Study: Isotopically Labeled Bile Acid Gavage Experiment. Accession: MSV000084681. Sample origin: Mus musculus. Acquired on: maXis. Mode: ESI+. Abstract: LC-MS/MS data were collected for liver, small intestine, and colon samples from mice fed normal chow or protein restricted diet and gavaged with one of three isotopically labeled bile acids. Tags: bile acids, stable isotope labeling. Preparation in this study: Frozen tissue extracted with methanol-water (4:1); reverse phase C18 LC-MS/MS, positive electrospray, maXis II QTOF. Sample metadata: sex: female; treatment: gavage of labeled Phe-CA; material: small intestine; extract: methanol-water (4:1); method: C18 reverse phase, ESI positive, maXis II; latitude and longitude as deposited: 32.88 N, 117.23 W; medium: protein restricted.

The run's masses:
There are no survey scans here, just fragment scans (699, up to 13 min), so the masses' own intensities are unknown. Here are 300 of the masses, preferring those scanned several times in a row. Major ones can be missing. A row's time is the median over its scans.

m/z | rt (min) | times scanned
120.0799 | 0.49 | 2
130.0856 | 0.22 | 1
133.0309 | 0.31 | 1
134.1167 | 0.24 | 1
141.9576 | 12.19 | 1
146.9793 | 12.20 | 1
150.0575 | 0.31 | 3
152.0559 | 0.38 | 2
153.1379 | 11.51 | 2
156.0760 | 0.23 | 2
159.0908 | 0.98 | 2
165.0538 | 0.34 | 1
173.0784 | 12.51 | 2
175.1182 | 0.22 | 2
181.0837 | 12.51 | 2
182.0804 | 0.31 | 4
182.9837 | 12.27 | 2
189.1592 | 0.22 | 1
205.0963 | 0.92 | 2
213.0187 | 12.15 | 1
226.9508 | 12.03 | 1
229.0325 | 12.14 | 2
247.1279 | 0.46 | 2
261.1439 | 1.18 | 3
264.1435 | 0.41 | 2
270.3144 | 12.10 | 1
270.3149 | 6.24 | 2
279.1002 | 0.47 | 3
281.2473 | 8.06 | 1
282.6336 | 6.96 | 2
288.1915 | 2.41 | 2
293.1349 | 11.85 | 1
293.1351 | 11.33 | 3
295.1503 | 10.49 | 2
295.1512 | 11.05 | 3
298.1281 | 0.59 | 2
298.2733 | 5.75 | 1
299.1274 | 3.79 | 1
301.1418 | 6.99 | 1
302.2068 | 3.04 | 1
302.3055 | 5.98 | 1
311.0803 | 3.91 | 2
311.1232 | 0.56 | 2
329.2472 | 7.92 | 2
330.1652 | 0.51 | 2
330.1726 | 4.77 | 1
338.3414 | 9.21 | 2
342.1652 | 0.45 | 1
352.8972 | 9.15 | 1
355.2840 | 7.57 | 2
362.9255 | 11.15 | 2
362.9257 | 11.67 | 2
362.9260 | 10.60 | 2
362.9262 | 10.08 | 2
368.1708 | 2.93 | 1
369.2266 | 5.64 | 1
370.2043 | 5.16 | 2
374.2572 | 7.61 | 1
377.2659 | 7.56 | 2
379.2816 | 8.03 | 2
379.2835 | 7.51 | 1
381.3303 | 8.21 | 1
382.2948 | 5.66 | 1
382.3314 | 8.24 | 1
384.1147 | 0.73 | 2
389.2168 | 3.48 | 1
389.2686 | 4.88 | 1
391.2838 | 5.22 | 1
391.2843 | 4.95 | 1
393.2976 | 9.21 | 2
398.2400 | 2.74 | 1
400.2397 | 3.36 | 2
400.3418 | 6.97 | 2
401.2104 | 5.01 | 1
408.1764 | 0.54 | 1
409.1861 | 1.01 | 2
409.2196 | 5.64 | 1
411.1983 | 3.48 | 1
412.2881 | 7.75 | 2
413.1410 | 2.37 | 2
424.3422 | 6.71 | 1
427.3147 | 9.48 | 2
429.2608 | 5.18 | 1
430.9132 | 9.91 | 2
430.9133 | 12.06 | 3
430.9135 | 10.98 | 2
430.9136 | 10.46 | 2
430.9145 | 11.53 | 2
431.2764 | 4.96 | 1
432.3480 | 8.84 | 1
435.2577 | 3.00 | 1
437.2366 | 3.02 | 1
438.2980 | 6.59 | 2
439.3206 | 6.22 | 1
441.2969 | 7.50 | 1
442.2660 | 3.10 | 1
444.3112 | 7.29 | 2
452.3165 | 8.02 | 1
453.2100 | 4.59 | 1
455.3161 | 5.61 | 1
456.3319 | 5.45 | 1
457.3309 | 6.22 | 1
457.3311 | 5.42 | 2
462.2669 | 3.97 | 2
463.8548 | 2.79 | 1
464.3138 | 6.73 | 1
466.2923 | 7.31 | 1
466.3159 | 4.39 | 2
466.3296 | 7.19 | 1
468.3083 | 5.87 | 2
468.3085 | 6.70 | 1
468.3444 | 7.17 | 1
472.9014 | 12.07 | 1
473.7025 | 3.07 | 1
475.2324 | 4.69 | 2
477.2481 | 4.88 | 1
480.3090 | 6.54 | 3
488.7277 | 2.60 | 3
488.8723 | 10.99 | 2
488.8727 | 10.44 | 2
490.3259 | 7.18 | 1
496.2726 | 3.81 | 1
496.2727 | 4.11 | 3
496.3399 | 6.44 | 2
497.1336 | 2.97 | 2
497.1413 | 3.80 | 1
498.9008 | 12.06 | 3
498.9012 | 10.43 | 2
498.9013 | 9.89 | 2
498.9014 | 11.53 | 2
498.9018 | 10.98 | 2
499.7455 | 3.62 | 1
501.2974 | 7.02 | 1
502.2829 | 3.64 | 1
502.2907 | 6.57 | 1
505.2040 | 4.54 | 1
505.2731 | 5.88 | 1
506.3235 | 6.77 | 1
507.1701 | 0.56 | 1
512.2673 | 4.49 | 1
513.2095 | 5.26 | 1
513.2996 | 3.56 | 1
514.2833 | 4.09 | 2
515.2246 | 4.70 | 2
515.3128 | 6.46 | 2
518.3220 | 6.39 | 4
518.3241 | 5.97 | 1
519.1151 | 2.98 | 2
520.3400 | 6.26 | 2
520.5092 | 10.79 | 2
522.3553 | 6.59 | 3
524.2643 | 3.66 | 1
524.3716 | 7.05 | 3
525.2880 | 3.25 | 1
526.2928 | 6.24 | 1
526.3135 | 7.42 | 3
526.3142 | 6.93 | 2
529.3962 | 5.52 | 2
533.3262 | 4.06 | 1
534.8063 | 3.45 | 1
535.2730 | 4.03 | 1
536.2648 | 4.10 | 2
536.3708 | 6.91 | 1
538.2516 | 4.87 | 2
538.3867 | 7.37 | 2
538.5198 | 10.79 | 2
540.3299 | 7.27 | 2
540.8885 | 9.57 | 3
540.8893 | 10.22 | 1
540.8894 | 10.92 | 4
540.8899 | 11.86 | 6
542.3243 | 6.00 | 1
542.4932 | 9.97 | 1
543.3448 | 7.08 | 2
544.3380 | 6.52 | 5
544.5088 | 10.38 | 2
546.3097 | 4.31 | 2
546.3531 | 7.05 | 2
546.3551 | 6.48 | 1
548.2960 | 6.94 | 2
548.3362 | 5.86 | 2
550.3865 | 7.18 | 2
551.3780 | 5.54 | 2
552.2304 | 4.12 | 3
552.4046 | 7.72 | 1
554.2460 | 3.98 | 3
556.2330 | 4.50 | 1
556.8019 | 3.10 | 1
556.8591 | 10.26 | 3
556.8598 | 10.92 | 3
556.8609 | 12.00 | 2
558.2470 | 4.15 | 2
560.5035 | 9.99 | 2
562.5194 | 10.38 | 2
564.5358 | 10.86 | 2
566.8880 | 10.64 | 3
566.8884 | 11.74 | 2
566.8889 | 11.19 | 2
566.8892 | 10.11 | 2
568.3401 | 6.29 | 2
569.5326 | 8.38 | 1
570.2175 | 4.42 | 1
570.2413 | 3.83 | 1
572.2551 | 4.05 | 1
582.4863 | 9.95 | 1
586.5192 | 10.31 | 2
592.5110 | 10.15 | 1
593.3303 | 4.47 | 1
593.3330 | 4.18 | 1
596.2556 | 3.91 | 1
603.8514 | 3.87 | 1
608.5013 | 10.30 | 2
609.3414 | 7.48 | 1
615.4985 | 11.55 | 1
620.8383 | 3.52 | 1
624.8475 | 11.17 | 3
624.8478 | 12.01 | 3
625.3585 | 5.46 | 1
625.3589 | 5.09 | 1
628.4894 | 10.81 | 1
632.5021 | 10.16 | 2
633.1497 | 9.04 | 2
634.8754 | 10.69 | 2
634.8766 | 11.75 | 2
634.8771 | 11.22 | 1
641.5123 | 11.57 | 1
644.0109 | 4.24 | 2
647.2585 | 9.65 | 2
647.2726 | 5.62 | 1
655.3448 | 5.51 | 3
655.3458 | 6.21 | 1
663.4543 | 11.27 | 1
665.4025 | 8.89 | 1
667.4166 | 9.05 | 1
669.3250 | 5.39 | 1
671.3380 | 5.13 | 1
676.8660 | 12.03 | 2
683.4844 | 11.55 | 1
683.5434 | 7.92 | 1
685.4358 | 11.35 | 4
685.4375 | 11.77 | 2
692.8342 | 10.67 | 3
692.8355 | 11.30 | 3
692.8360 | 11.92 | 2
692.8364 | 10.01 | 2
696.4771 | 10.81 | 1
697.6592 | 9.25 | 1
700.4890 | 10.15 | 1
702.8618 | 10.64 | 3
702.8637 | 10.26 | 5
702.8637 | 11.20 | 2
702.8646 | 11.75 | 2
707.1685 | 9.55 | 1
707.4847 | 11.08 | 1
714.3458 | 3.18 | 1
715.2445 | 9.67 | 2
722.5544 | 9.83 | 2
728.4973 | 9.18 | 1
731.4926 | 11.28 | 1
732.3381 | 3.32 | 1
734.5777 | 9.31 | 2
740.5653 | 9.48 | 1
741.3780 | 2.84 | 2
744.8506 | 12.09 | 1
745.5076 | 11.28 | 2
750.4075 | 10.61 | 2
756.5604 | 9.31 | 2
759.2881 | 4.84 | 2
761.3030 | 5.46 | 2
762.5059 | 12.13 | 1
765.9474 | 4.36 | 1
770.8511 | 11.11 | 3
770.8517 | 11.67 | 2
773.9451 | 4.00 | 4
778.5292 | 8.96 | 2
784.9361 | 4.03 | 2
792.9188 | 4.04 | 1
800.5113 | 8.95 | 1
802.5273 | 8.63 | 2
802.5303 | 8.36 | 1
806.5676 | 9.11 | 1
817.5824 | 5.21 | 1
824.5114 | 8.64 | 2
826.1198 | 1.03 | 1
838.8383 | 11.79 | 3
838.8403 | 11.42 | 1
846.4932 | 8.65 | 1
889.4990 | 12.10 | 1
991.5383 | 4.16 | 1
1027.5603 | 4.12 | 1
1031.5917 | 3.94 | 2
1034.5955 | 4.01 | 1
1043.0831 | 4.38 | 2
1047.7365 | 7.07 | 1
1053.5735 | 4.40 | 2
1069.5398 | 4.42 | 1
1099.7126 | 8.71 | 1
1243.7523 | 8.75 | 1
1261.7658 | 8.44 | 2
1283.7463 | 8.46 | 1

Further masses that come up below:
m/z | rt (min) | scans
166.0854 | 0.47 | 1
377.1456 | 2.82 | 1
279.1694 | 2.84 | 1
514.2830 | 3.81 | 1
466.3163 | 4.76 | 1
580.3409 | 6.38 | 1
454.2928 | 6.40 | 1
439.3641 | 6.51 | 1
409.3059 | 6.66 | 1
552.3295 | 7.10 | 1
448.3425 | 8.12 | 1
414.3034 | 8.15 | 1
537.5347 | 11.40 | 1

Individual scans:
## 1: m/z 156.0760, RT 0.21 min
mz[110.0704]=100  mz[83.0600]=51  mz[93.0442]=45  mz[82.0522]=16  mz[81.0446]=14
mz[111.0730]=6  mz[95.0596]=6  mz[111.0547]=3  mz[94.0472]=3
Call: Neutral formula C6H9N3O2 ([M+H]+); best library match histidine, SMILES NC(Cc1cnc[nH]1)C(=O)O.
Peak assignments:
81.0446 C4H5N2+ from *Cc1cnc[nH]1
83.0600 C4H7N2+ from *Cc1cnc[nH]1
93.0442 C5H5N2+
95.0596 C5H7N2+
110.0704 C5H8N3+ histidine immonium
111.0547 C5H7N2O+

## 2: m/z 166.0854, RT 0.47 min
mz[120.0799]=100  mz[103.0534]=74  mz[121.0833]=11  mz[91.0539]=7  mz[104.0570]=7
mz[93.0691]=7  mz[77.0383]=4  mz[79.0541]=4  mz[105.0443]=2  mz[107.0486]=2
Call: C9H11NO2, seen as [M+H]+. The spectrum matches Phenylalanine, C(=O)(O)C(N)Cc1ccccc1 (MSI level 2). Belongs to Organic acids and derivatives > Carboxylic acids and derivatives.
Peak assignments:
79.0541 C6H7+ from *c1ccccc1
91.0539 C7H7+ benzyl/tropylium
93.0691 C7H9+ from *Cc1ccccc1
103.0534 C8H7+
107.0486 C7H7O+
120.0799 C8H10N+ phenylalanine immonium

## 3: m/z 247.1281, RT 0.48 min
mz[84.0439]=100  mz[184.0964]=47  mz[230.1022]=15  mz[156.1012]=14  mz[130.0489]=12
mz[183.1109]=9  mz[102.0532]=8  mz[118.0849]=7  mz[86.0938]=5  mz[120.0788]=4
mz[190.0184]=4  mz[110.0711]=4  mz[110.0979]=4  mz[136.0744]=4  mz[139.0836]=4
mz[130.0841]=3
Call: Tentatively gamma-glutamylvaline, CC(C)C(NC(=O)CCC(N)C(=O)O)C(=O)O (C10H18N2O5, [M+H]+). Confidence 0.68. Likely class: Carboxylic acids and derivatives.
Peak assignments:
84.0439 C4H6NO+
118.0849 C5H12NO2+
130.0489 C5H8NO3+
156.1012 C8H14NO2+
183.1109 C9H15N2O2+
184.0964 C9H14NO3+
Structure candidates for C10H18N2O5 [M+H]+, most likely first:
gamma-glutamylvaline, CC(C)C(NC(=O)CCC(N)C(=O)O)C(=O)O, p=0.68
2-amino-5-[[(1S)-1-carboxybutyl]amino]-5-oxopentanoic acid, CCCC(NC(=O)CCC(N)C(=O)O)C(=O)O, p=0.08
something else, p=0.24

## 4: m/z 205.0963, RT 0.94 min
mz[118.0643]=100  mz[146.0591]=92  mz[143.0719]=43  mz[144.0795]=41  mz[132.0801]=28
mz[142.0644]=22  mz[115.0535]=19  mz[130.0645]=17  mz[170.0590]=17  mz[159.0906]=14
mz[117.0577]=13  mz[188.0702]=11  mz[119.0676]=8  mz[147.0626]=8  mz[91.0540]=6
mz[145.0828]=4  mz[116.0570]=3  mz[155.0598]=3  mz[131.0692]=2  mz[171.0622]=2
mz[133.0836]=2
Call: Neutral formula C11H12N2O2 ([M+H]+); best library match Tryptophan, SMILES NC(Cc1c[nH]c2ccccc12)C(=O)O.
Peak assignments:
91.0540 C7H7+
115.0535 C9H7+
118.0643 C8H8N+ from *c1c[nH]c2ccccc12
130.0645 C9H8N+ indolylmethyl (quinolinium)
132.0801 C9H10N+ from *Cc1c[nH]c2ccccc12
142.0644 C10H8N+
143.0719 C10H9N+•
144.0795 C10H10N+
146.0591 C9H8NO+
159.0906 C10H11N2+ tryptophan immonium
170.0590 C11H8NO+
188.0702 C11H10NO2+

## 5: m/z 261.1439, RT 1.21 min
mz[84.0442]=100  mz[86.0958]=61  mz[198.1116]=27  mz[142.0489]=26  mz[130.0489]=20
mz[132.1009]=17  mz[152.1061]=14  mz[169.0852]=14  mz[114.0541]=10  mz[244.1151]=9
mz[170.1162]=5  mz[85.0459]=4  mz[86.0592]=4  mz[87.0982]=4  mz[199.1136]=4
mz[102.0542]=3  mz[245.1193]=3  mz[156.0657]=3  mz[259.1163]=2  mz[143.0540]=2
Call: gamma-Glutamylleucine, C11H20N2O5, [M+H]+, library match (level 2). SMILES CC(C)CC(NC(=O)CCC(N)C(=O)O)C(=O)O Regioisomers cannot be ruled out by MS2.
Peak assignments:
84.0442 C4H6NO+
86.0958 C5H12N+
114.0541 C5H8NO2+
130.0489 C5H8NO3+
132.1009 C6H14NO2+
142.0489 C6H8NO3+
152.1061 C9H14NO+
170.1162 C9H16NO2+
198.1116 C10H16NO3+

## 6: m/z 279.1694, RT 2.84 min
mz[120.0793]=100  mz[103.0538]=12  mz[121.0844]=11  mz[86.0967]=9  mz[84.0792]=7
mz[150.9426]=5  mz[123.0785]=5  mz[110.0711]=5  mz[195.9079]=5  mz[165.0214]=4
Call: [M+H]+ of C15H22N2O3; a weak lead is 2-[[(2S)-2-amino-3-phenylpropanoyl]amino]hexanoic acid, CCCCC(NC(=O)C(N)Cc1ccccc1)C(=O)O or something close to it. Confidence 0.52. Likely class: Carboxylic acids and derivatives.
Peak assignments:
86.0967 C5H12N+
103.0538 C8H7+
120.0793 C8H10N+

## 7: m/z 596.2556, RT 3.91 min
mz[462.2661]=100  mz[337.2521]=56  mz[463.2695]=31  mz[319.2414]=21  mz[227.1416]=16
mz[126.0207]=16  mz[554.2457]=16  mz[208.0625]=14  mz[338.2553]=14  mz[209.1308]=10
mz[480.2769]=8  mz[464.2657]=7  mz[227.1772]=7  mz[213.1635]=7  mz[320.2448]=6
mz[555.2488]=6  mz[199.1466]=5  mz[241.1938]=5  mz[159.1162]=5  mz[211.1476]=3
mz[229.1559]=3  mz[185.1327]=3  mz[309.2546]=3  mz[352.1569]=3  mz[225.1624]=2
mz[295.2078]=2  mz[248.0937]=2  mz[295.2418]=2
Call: [M+H]+ of C26H45NO10S2; a weak lead is 3-Sulfocholyltaurine, CC(CCC(=O)NCCS(=O)(=O)O)C1CCC2C3C(O)CC4CC(OS(=O)(=O)O)CCC4(C)C3CC(O)C12C or something close to it. Confidence 0.52. Likely class: Steroids and steroid derivatives.
Peak assignments:
126.0207 C2H8NO3S+
159.1162 C12H15+
199.1466 C15H19+
208.0625 C7H14NO4S+
209.1308 C16H17+
213.1635 C16H21+
227.1416 C16H19O+
227.1772 C17H23+
241.1938 C18H25+
319.2414 C24H31+
464.2657 C22H42NO7S+
Structure candidates for C26H45NO10S2 [M+H]+, most likely first:
3-Sulfocholyltaurine, CC(CCC(=O)NCCS(=O)(=O)O)C1CCC2C3C(O)CC4CC(OS(=O)(=O)O)CCC4(C)C3CC(O)C12C, p=0.40
CC(CCC(=O)NCCS(=O)(=O)O)C1CCC2C3C(OS(=O)(=O)O)CC4CC(O)CCC4(C)C3CC(O)C12C, p=0.13
CC(CCC(=O)NCCS(=O)(=O)O)C1CCC2C3C(OS(=O)(=O)O)C(O)C4CC(O)CCC4(C)C3CCC12C, p=0.06
something else, p=0.41

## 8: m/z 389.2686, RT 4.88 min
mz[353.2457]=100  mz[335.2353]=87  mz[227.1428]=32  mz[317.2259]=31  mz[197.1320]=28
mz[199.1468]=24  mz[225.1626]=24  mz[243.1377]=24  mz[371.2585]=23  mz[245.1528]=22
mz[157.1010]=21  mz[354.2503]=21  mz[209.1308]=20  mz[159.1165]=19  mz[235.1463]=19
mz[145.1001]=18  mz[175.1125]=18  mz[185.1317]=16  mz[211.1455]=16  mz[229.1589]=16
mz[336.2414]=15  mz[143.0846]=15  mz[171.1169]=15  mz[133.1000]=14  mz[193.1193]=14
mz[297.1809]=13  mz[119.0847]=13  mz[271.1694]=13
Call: Likely 7-Ketodeoxycholic acid, CC(CCC(=O)O)C1CCC2C3C(=O)CC4CC(O)CCC4(C)C3CC(O)C12C (C24H38O5, [M+H-H2O]+). Confidence 0.73. Likely class: Steroids and steroid derivatives.
Peak assignments:
119.0847 C9H11+
133.1000 C10H13+
143.0846 C11H11+
145.1001 C11H13+
157.1010 C12H13+
159.1165 C12H15+
185.1317 C14H17+
197.1320 C15H17+
199.1468 C15H19+
209.1308 C16H17+
225.1626 C17H21+
245.1528 C16H21O2+
317.2259 C24H29+
335.2353 C24H31O+
353.2457 C24H33O2+
Structure candidates, most likely first:
7-Ketodeoxycholic acid, CC(CCC(=O)O)C1CCC2C3C(=O)CC4CC(O)CCC4(C)C3CC(O)C12C as [M+H-H2O]+, p=0.73
9(11),(5beta)-Cholenic acid-3alpha-ol-12-one, CC(CCC(=O)O)C1CCC2C3CCC4CC(O)CCC4(C)C3=CC(=O)C12C as [M+H]+, p=0.04
something else, p=0.23

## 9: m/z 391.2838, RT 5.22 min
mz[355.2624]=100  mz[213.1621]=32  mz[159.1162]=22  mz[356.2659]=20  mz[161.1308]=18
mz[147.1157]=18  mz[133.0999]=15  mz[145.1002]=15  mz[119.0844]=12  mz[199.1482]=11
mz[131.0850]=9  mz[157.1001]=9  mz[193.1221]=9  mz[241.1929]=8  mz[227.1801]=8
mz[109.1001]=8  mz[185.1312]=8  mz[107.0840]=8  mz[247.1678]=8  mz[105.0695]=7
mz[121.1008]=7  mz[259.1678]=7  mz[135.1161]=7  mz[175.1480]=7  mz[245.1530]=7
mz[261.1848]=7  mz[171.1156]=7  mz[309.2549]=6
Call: C24H40O5, seen as [M+H-H2O]+. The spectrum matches cholic acid, CC(CCC(=O)O)C1CCC2C3C(O)CC4CC(O)CCC4(C)C3CC(O)C12C (MSI level 2). The spectrum does not separate it from CC(CCC(=O)O)C1CCC2(O)C3C(O)CC4CC(O)CCC4(C)C3CCC12C. Class: Lipids and lipid-like molecules > Steroids and steroid derivatives.
Peak assignments:
105.0695 C8H9+
107.0840 C8H11+
109.1001 C8H13+
119.0844 C9H11+
121.1008 C9H13+
131.0850 C10H11+
133.0999 C10H13+
135.1161 C10H15+
145.1002 C11H13+
147.1157 C11H15+
157.1001 C12H13+
159.1162 C12H15+
161.1308 C12H17+
171.1156 C13H15+
175.1480 C13H19+
185.1312 C14H17+
213.1621 C16H21+
241.1929 C18H25+
245.1530 C16H21O2+
247.1678 C16H23O2+
259.1678 C17H23O2+
309.2549 C23H33+
355.2624 C24H35O2+

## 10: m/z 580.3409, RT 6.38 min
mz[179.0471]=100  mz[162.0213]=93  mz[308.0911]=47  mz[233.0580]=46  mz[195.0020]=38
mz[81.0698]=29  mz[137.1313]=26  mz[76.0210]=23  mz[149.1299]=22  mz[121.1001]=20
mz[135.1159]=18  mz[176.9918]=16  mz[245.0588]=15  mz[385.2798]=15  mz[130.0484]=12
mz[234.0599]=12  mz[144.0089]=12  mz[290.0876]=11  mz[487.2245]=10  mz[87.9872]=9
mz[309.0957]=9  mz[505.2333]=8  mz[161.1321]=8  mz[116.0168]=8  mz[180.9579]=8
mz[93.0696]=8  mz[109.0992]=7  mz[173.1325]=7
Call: [M+H]+ of C30H49N3O6S; a weak lead is CC(C)=CCCC(C)=CCCC(C)=CCCC(C)=CCSCC(NC(=O)CCC(N)C(=O)O)C(=O)NCC(=O)O or something close to it. Confidence 0.61. Likely class: Carboxylic acids and derivatives.
Peak assignments:
76.0210 C2H6NS+
81.0698 C6H9+
93.0696 C7H9+
121.1001 C9H13+
130.0484 C5H8NO3+
135.1159 C10H15+
137.1313 C10H17+
161.1321 C12H17+
162.0213 C5H8NO3S+
245.0588 C17H9O2+
290.0876 C14H14N2O5+•
308.0911 C18H14NO4+

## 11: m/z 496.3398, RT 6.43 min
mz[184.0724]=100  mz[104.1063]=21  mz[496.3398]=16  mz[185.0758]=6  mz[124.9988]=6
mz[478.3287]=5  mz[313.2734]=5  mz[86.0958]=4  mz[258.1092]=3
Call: Fragments are those of a lysophosphatidylcholine. Mass fits LPC 16:0, C24H50NO7P, as [M+H]+. The spectrum gives chain length, not branching or attachment site.
Peak assignments:
86.0958 C5H12N+
104.1063 C5H14NO+
124.9988 C2H6O4P+
184.0724 C5H15NO4P+
496.3398 C24H51NO7P+ (precursor)

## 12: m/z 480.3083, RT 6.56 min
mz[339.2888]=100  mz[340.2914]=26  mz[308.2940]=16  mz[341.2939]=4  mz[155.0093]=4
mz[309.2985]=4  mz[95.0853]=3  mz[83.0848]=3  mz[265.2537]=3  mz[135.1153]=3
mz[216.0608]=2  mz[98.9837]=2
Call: lysophosphatidylethanolamine; LPE 18:1; C23H46NO7P; [M+H]+.
Peak assignments:
308.2940 C20H38NO+
339.2888 C21H39O3+

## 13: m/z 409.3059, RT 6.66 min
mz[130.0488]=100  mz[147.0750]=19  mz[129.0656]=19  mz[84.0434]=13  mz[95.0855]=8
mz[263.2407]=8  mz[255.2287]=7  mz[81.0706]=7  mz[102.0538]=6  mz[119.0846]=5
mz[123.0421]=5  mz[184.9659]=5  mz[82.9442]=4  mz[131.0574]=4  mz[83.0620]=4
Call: Tentatively the lipid FA 18:2 amide of glutamine (C23H40N2O4, [M+H]+). Confidence 0.53.
Peak assignments:
84.0434 C4H6NO+
95.0855 C7H11+
102.0538 C4H8NO2+
119.0846 C9H11+
129.0656 C5H9N2O2+
130.0488 C5H8NO3+
147.0750 C5H11N2O3+

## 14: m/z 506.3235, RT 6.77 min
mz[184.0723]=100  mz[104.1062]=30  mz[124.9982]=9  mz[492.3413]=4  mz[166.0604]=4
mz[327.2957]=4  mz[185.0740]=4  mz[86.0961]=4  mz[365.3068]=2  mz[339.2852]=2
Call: LPC 17:2, C25H48NO7P, [M+H]+; lysophosphatidylcholine by its class-specific fragments. The chain is known only by its carbons and double bonds.
Peak assignments:
104.1062 C5H14NO+
124.9982 C2H6O4P+
184.0723 C5H15NO4P+

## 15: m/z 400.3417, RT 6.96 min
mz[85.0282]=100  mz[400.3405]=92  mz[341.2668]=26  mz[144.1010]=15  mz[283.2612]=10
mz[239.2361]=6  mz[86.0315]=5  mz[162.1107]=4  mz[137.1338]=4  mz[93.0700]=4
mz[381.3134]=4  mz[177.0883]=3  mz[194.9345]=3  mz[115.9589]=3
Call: Level 3: CAR 16:0 | C23H45NO4 | [M+H]+. Branching and the place of the chain on the backbone are not determined.
Peak assignments:
85.0282 C4H5O2+
144.1010 C7H14NO2+
162.1107 C7H16NO3+
239.2361 C16H31O+
283.2612 C18H35O2+
341.2668 C20H37O4+
400.3405 C23H46NO4+ (precursor)

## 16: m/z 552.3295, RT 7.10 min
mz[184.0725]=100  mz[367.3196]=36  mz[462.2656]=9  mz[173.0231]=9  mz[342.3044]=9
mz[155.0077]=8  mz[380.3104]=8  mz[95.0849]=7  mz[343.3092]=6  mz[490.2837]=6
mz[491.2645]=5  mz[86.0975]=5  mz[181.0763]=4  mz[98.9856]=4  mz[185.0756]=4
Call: Tentatively the lipid LPS 20:1 (C26H50NO9P, [M+H]+). Confidence 0.61.
Peak assignments:
95.0849 C7H11+
184.0725 C5H15NO4P+
367.3196 C23H43O3+

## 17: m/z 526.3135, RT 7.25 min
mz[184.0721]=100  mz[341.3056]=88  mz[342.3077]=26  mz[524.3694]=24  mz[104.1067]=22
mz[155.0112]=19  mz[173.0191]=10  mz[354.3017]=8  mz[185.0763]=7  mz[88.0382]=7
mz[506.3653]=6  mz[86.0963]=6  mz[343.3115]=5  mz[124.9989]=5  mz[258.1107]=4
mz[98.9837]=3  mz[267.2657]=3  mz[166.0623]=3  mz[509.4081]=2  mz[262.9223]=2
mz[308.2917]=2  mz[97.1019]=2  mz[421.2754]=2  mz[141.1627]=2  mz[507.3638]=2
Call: Tentatively the lipid LPS 18:0 (C24H48NO9P, [M+H]+). Confidence 0.57.
Peak assignments:
86.0963 C5H12N+
88.0382 C3H6NO2+
104.1067 C5H14NO+
124.9989 C2H6O4P+
173.0191 C3H10O6P+
184.0721 C5H15NO4P+

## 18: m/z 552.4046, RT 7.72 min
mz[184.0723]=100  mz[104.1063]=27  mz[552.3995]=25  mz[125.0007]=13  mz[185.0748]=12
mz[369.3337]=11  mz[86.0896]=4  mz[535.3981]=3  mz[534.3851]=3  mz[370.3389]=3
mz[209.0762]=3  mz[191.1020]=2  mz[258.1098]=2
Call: Lipid: LPC 20:0 (C28H58NO7P, [M+H]+).
Peak assignments:
104.1063 C5H14NO+
184.0723 C5H15NO4P+
369.3337 C23H45O3+
552.3995 C28H59NO7P+ (precursor)

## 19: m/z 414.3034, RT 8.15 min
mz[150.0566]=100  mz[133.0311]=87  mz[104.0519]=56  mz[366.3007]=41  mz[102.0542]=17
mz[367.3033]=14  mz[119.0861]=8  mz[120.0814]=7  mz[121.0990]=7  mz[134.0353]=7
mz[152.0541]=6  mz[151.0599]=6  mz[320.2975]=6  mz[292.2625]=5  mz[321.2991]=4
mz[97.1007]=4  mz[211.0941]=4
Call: Lipid FA 18:1 amide of methionine (C23H43NO3S, [M+H]+), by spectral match.
Peak assignments:
97.1007 C7H13+
102.0542 C4H8NO2+
104.0519 C4H10NS+
133.0311 C5H9O2S+
150.0566 C5H12NO2S+
292.2625 C19H34NO+

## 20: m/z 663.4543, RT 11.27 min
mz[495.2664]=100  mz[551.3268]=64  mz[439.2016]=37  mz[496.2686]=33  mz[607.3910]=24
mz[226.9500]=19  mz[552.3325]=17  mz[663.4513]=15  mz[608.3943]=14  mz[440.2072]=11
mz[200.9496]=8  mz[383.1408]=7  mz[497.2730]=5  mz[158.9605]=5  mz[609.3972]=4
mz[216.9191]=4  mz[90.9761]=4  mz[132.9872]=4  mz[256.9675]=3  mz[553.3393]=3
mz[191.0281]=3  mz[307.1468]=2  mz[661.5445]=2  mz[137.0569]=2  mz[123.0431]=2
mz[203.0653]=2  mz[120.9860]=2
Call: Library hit: Tris(2,4-di-tert-butylphenyl)phosphate; C42H63O4P; [M+H]+; CC(C)(C)c1ccc(OP(=O)(Oc2ccc(C(C)(C)C)cc2C(C)(C)C)Oc2ccc(C(C)(C)C)cc2C(C)(C)C)c(C(C)(C)C)c1.
Peak assignments:
439.2016 C26H32O4P+
551.3268 C34H48O4P+
553.3393 C34H50O4P+
608.3943 C38H57O4P+•
663.4513 C42H64O4P+ (precursor)

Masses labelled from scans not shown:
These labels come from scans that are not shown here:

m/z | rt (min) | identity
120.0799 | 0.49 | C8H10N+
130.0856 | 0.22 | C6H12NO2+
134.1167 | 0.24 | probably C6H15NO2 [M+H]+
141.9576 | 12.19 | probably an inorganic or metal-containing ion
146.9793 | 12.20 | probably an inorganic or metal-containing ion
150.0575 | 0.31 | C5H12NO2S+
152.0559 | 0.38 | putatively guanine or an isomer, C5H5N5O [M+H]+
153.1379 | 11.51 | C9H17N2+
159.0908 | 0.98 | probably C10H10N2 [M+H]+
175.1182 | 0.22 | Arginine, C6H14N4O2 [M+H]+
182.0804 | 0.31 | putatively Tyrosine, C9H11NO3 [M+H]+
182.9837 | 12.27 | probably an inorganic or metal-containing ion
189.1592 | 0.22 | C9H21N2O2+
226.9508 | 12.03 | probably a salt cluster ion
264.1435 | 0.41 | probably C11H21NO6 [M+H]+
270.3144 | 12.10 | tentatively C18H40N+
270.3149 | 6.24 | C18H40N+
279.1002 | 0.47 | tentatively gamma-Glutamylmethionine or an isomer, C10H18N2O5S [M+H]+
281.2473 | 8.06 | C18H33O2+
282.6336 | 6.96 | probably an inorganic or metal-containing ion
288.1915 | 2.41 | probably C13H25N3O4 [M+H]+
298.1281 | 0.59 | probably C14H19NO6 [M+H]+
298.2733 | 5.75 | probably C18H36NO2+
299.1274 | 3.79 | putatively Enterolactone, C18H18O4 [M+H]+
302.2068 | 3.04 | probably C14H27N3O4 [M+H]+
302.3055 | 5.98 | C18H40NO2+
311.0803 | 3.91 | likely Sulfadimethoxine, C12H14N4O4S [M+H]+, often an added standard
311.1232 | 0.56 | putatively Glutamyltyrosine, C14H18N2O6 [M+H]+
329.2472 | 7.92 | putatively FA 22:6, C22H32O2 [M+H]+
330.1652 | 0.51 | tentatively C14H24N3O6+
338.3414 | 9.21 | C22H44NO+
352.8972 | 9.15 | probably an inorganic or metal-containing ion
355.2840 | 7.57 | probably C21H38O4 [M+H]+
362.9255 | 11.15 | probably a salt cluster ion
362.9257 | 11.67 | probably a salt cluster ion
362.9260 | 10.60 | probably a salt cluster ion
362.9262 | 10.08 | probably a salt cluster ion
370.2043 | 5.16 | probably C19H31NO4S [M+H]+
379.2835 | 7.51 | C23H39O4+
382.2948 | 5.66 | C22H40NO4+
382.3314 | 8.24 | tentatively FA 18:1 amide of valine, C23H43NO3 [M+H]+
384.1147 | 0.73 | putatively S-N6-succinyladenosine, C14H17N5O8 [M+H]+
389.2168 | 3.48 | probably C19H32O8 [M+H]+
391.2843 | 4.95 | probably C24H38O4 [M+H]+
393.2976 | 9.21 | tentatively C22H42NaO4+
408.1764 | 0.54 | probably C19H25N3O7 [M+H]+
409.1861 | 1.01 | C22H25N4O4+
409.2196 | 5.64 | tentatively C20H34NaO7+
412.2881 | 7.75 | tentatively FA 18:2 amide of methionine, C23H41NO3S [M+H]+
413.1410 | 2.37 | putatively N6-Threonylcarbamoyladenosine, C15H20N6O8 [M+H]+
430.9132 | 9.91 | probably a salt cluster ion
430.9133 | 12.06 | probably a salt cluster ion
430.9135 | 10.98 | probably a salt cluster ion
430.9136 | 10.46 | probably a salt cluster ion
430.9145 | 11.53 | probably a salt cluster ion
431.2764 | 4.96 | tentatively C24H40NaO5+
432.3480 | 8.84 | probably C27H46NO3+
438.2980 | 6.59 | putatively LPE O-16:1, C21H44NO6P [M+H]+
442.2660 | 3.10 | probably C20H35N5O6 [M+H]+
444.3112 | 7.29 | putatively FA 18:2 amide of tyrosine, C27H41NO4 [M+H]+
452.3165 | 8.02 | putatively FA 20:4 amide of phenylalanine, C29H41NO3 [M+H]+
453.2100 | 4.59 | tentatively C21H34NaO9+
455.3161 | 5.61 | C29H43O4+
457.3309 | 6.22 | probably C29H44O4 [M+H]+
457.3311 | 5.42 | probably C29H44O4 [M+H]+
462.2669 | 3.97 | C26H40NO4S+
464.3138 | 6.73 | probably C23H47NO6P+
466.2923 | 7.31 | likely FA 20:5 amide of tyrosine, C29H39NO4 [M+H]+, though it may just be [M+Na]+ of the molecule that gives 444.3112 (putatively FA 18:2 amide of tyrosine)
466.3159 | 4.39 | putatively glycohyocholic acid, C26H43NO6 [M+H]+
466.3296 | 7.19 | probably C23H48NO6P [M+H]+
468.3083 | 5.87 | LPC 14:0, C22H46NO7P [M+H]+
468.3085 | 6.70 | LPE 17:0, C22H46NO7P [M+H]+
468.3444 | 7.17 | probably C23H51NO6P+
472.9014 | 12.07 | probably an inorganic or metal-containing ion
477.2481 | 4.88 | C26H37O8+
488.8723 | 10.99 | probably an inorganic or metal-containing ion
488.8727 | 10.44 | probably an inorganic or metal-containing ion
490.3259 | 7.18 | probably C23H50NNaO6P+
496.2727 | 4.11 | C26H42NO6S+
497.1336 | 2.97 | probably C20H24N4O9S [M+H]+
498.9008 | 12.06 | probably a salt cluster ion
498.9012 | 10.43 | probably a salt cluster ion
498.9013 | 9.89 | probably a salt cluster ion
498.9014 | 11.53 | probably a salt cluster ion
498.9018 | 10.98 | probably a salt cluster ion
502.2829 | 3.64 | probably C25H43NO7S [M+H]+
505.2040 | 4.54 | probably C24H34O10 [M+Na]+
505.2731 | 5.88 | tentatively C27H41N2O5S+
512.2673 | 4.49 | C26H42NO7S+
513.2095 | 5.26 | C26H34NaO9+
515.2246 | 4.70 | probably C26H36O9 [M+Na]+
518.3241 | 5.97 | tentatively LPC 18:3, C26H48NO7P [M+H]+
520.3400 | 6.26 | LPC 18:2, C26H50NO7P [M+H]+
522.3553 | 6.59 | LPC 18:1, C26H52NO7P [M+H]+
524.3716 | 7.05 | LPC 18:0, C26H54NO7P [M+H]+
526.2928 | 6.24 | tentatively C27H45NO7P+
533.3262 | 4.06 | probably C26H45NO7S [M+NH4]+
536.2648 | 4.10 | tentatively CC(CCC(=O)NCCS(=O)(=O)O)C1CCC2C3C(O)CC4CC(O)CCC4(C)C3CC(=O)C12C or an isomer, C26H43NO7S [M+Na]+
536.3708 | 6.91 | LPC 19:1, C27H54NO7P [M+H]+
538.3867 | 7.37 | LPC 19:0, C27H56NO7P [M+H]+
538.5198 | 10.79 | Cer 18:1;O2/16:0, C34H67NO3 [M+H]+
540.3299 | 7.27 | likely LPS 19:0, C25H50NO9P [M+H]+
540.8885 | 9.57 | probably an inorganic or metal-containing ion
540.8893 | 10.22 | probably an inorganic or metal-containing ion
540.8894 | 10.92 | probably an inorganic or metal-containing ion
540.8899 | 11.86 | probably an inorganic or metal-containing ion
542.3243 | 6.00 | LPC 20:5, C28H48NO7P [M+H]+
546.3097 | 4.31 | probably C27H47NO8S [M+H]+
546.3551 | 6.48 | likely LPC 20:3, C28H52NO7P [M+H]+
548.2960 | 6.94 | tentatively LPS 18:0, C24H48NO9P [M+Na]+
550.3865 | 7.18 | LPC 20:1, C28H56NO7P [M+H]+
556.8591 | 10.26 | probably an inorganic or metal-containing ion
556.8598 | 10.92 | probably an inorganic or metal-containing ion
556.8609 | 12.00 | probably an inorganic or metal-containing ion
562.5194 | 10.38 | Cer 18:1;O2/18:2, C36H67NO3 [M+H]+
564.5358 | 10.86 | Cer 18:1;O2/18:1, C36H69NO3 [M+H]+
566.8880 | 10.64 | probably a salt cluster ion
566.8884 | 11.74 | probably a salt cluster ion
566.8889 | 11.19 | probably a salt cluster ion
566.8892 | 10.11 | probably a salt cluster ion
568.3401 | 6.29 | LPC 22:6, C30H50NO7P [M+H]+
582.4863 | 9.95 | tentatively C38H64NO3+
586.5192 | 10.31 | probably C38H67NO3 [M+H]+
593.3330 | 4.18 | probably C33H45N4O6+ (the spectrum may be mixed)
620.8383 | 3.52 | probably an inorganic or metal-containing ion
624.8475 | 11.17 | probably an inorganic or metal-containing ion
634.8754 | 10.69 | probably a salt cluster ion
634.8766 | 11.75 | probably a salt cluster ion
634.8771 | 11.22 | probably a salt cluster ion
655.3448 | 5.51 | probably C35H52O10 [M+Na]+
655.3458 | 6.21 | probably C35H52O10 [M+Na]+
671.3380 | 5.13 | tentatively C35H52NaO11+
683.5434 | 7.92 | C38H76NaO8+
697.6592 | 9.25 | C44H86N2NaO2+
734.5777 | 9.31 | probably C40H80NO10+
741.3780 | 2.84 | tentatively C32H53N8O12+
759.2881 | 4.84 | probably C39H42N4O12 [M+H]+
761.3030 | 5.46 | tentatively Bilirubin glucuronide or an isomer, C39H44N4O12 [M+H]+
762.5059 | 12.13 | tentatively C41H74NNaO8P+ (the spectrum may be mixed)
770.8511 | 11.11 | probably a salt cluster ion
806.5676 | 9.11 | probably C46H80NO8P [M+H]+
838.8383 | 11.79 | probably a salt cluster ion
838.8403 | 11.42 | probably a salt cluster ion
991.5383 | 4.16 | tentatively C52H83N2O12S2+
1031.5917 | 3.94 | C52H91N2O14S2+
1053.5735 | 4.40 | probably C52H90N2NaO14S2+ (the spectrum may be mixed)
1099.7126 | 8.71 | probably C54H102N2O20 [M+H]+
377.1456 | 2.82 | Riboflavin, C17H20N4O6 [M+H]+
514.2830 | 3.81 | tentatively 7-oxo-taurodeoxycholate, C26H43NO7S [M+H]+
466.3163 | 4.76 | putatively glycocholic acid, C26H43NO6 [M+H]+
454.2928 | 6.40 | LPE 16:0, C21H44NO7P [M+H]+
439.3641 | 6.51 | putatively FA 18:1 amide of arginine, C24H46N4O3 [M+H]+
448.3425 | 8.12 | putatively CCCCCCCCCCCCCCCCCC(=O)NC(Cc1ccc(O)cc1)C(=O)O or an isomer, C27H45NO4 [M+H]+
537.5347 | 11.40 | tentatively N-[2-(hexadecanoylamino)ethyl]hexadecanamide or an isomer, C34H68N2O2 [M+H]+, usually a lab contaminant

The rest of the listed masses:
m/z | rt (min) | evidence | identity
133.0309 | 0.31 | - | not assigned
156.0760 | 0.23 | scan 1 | putatively histidine, C6H9N3O2 [M+H]+
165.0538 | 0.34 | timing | probably [M+H-NH3]+ of the molecule that gives 182.0804 (putatively Tyrosine)
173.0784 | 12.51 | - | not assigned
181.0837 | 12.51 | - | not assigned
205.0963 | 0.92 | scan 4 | putatively Tryptophan, C11H12N2O2 [M+H]+
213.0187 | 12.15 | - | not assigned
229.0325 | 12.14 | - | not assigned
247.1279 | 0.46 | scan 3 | tentatively gamma-glutamylvaline, C10H18N2O5 [M+H]+
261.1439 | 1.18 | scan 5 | putatively gamma-Glutamylleucine or an isomer, C11H20N2O5 [M+H]+
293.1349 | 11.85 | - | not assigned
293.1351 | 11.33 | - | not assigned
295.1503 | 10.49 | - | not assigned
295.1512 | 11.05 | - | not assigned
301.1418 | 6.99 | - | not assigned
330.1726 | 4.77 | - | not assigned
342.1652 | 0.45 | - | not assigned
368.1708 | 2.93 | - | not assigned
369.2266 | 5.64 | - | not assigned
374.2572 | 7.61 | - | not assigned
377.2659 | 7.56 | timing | probably [M+Na]+ of the molecule that gives 355.2840 (C21H38O4)
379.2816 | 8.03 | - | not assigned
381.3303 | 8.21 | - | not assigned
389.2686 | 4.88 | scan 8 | likely 7-Ketodeoxycholic acid, C24H38O5 [M+H-H2O]+
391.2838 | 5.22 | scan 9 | putatively cholic acid or an isomer, C24H40O5 [M+H-H2O]+
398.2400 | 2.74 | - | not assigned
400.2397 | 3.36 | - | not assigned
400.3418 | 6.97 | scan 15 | CAR 16:0, C23H45NO4 [M+H]+
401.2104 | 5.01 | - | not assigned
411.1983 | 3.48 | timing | probably [M+Na]+ of the molecule that gives 389.2168 (C19H32O8)
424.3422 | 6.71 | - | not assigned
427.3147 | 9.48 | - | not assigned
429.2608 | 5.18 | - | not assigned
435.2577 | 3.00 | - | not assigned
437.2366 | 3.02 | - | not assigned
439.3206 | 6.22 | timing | probably [M+H-H2O]+ of the molecule that gives 457.3309 (C29H44O4)
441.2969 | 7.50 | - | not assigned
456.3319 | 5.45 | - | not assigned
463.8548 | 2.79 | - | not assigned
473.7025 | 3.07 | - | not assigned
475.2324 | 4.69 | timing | probably [M+H-H2O]+ of the molecule that gives 515.2246 (C26H36O9)
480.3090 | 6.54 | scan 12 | LPE 18:1, C23H46NO7P [M+H]+
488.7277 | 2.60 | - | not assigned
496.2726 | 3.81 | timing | probably [M+H-H2O]+ of the molecule that gives 514.2830 (tentatively 7-oxo-taurodeoxycholate)
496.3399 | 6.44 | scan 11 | LPC 16:0, C24H50NO7P [M+H]+
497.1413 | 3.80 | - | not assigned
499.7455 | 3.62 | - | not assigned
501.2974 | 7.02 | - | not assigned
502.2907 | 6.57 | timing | probably [M+Na]+ of the molecule that gives 480.3090 (LPE 18:1)
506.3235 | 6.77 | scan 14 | LPC 17:2, C25H48NO7P [M+H]+
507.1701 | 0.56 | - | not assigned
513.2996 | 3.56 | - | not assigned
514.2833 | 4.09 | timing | probably [M+H]+ of the molecule that gives 536.2648 (C26H43NO7S)
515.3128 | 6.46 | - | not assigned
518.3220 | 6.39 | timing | probably [M+Na]+ of the molecule that gives 496.3399 (LPC 16:0)
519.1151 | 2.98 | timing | probably [M+Na]+ of the molecule that gives 497.1336 (C20H24N4O9S)
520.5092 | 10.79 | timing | probably [M+H-H2O]+ of the molecule that gives 538.5198 (Cer 18:1;O2/16:0)
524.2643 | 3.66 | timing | probably [M+Na]+ of the molecule that gives 502.2829 (C25H43NO7S)
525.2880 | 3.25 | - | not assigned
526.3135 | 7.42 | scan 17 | tentatively LPS 18:0, C24H48NO9P [M+H]+
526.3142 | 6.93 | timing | probably [M+H]+ of the molecule that gives 548.2960 (tentatively LPS 18:0)
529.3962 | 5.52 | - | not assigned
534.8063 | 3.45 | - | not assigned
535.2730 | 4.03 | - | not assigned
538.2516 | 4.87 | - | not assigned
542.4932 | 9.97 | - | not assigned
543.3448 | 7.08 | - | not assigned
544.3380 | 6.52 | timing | probably [M+Na]+ of the molecule that gives 522.3553 (LPC 18:1)
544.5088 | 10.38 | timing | probably [M+H-H2O]+ of the molecule that gives 562.5194 (Cer 18:1;O2/18:2)
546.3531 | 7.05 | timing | probably [M+Na]+ of the molecule that gives 524.3716 (LPC 18:0)
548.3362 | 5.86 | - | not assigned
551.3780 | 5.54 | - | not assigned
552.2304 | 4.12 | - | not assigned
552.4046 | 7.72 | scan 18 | LPC 20:0, C28H58NO7P [M+H]+
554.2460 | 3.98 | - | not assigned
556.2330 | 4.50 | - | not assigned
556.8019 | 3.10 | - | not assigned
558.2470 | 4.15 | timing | probably [M+2Na-H]+ of the molecule that gives 536.2648 (C26H43NO7S)
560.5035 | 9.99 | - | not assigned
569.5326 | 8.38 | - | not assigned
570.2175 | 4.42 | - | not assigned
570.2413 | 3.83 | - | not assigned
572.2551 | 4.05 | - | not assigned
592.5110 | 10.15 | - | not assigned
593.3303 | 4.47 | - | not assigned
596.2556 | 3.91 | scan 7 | tentatively 3-Sulfocholyltaurine or an isomer, C26H45NO10S2 [M+H]+
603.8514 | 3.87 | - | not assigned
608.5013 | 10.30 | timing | probably [M+Na]+ of the molecule that gives 586.5192 (C38H67NO3)
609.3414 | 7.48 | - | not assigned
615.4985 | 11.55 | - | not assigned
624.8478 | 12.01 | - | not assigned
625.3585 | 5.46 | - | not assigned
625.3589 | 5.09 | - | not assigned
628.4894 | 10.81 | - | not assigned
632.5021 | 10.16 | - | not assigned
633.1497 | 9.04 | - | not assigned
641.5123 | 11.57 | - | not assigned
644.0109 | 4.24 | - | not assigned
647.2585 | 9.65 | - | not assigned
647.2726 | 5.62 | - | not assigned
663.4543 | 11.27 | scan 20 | putatively Tris(2,4-di-tert-butylphenyl)phosphate, C42H63O4P [M+H]+, usually a lab contaminant
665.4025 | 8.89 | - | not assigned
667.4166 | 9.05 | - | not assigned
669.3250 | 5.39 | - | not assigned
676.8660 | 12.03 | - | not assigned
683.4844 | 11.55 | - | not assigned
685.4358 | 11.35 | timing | probably [M+Na]+ of the molecule that gives 663.4543 (putatively Tris(2,4-di-tert-butylphenyl)phosphate), usually a lab contaminant
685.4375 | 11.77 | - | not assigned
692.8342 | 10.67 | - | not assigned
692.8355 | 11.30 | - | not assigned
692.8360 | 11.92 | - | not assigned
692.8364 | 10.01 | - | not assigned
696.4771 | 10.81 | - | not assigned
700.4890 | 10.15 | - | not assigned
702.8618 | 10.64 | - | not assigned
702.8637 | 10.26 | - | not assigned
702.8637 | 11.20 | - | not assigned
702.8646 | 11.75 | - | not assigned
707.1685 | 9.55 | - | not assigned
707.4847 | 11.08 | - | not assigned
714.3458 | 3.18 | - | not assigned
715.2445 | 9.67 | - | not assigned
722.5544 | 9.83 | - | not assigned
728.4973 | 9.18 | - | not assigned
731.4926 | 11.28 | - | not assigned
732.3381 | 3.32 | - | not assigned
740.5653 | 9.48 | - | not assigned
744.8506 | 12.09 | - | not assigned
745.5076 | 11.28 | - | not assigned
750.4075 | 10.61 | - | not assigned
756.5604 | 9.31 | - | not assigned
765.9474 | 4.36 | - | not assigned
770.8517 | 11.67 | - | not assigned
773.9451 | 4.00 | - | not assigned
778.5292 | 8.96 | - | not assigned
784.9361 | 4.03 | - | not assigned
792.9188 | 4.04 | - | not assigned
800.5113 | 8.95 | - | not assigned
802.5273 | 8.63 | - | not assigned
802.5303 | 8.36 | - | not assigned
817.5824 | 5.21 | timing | probably [2M+H]+ of the molecule that gives 391.2838 (putatively cholic acid or an isomer)
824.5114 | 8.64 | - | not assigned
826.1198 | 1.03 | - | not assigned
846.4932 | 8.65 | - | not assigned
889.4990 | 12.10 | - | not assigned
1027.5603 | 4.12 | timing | probably [2M+H]+ of the molecule that gives 536.2648 (C26H43NO7S)
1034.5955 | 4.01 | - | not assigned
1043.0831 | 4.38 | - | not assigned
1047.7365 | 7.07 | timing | probably [2M+H]+ of the molecule that gives 524.3716 (LPC 18:0)
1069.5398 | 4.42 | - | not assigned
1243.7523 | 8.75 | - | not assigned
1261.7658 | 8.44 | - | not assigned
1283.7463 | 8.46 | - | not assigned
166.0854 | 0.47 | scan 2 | putatively Phenylalanine, C9H11NO2 [M+H]+
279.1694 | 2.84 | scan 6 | tentatively 2-[[(2S)-2-amino-3-phenylpropanoyl]amino]hexanoic acid or an isomer, C15H22N2O3 [M+H]+
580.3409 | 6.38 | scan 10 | tentatively CC(C)=CCCC(C)=CCCC(C)=CCCC(C)=CCSCC(NC(=O)CCC(N)C(=O)O)C(=O)NCC(=O)O or an isomer, C30H49N3O6S [M+H]+
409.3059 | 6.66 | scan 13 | tentatively FA 18:2 amide of glutamine, C23H40N2O4 [M+H]+
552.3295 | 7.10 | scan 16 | tentatively LPS 20:1, C26H50NO9P [M+H]+
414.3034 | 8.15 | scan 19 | putatively FA 18:1 amide of methionine, C23H43NO3S [M+H]+

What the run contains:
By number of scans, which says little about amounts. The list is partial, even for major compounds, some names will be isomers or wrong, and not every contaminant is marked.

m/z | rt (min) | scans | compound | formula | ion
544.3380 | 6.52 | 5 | LPC 18:1 | C26H52NO7P | probably [M+Na]+
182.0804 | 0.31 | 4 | putatively Tyrosine | C9H11NO3 | [M+H]+
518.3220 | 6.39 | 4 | LPC 16:0 | C24H50NO7P | probably [M+Na]+
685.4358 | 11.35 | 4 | putatively Tris(2,4-di-tert-butylphenyl)phosphate, usually a lab contaminant | C42H63O4P | probably [M+Na]+
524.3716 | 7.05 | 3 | LPC 18:0 | C26H54NO7P | [M+H]+
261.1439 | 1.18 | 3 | putatively gamma-Glutamylleucine or an isomer | C11H20N2O5 | [M+H]+
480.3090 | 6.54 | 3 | LPE 18:1 | C23H46NO7P | [M+H]+
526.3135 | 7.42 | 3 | tentatively LPS 18:0 | C24H48NO9P | [M+H]+
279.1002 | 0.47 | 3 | tentatively gamma-Glutamylmethionine or an isomer | C10H18N2O5S | [M+H]+
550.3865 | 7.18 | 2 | LPC 20:1 | C28H56NO7P | [M+H]+
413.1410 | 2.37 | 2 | putatively N6-Threonylcarbamoyladenosine | C15H20N6O8 | [M+H]+
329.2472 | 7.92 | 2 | putatively FA 22:6 | C22H32O2 | [M+H]+
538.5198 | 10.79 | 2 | Cer 18:1;O2/16:0 | C34H67NO3 | [M+H]+
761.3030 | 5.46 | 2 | tentatively Bilirubin glucuronide or an isomer | C39H44N4O12 | [M+H]+
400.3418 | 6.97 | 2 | CAR 16:0 | C23H45NO4 | [M+H]+
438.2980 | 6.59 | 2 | putatively LPE O-16:1 | C21H44NO6P | [M+H]+
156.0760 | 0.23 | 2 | putatively histidine | C6H9N3O2 | [M+H]+
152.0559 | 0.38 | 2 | putatively guanine or an isomer | C5H5N5O | [M+H]+
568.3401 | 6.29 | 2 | LPC 22:6 | C30H50NO7P | [M+H]+
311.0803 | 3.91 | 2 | likely Sulfadimethoxine, often an added standard | C12H14N4O4S | [M+H]+
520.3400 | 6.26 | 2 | LPC 18:2 | C26H50NO7P | [M+H]+
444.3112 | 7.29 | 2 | putatively FA 18:2 amide of tyrosine | C27H41NO4 | [M+H]+
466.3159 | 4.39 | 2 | putatively glycohyocholic acid | C26H43NO6 | [M+H]+
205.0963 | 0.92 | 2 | putatively Tryptophan | C11H12N2O2 | [M+H]+
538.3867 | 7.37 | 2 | LPC 19:0 | C27H56NO7P | [M+H]+
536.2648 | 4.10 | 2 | tentatively CC(CCC(=O)NCCS(=O)(=O)O)C1CCC2C3C(O)CC4CC(O)CCC4(C)C3CC(=O)C12C or an isomer | C26H43NO7S | [M+Na]+
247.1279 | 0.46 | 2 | tentatively gamma-glutamylvaline | C10H18N2O5 | [M+H]+
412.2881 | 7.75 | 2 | tentatively FA 18:2 amide of methionine | C23H41NO3S | [M+H]+
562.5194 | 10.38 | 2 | Cer 18:1;O2/18:2 | C36H67NO3 | [M+H]+
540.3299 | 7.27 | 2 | likely LPS 19:0 | C25H50NO9P | [M+H]+
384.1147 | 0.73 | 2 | putatively S-N6-succinyladenosine | C14H17N5O8 | [M+H]+
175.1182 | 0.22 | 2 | Arginine | C6H14N4O2 | [M+H]+
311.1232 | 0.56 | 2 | putatively Glutamyltyrosine | C14H18N2O6 | [M+H]+
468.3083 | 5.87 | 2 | LPC 14:0 | C22H46NO7P | [M+H]+
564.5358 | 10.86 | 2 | Cer 18:1;O2/18:1 | C36H69NO3 | [M+H]+
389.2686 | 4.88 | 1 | likely 7-Ketodeoxycholic acid | C24H38O5 | [M+H-H2O]+
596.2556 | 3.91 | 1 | tentatively 3-Sulfocholyltaurine or an isomer | C26H45NO10S2 | [M+H]+
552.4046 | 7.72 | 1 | LPC 20:0 | C28H58NO7P | [M+H]+
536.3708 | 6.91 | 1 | LPC 19:1 | C27H54NO7P | [M+H]+
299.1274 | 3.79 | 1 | putatively Enterolactone | C18H18O4 | [M+H]+
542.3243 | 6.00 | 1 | LPC 20:5 | C28H48NO7P | [M+H]+
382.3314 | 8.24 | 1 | tentatively FA 18:1 amide of valine | C23H43NO3 | [M+H]+
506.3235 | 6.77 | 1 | LPC 17:2 | C25H48NO7P | [M+H]+
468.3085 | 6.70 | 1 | LPE 17:0 | C22H46NO7P | [M+H]+
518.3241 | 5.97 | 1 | tentatively LPC 18:3 | C26H48NO7P | [M+H]+
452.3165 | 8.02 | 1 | putatively FA 20:4 amide of phenylalanine | C29H41NO3 | [M+H]+
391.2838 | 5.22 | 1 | putatively cholic acid or an isomer | C24H40O5 | [M+H-H2O]+
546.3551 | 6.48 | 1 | likely LPC 20:3 | C28H52NO7P | [M+H]+
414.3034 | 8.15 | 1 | putatively FA 18:1 amide of methionine | C23H43NO3S | [M+H]+
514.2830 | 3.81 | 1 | tentatively 7-oxo-taurodeoxycholate | C26H43NO7S | [M+H]+
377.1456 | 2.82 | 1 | Riboflavin | C17H20N4O6 | [M+H]+
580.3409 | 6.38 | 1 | tentatively CC(C)=CCCC(C)=CCCC(C)=CCCC(C)=CCSCC(NC(=O)CCC(N)C(=O)O)C(=O)NCC(=O)O or an isomer | C30H49N3O6S | [M+H]+
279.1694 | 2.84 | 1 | tentatively 2-[[(2S)-2-amino-3-phenylpropanoyl]amino]hexanoic acid or an isomer | C15H22N2O3 | [M+H]+
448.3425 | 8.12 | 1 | putatively CCCCCCCCCCCCCCCCCC(=O)NC(Cc1ccc(O)cc1)C(=O)O or an isomer | C27H45NO4 | [M+H]+
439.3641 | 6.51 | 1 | putatively FA 18:1 amide of arginine | C24H46N4O3 | [M+H]+
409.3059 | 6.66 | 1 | tentatively FA 18:2 amide of glutamine | C23H40N2O4 | [M+H]+
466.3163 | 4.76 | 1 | putatively glycocholic acid | C26H43NO6 | [M+H]+
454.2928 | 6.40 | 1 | LPE 16:0 | C21H44NO7P | [M+H]+
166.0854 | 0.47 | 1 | putatively Phenylalanine | C9H11NO2 | [M+H]+
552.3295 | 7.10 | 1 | tentatively LPS 20:1 | C26H50NO9P | [M+H]+
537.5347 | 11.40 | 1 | tentatively N-[2-(hexadecanoylamino)ethyl]hexadecanamide or an isomer, usually a lab contaminant | C34H68N2O2 | [M+H]+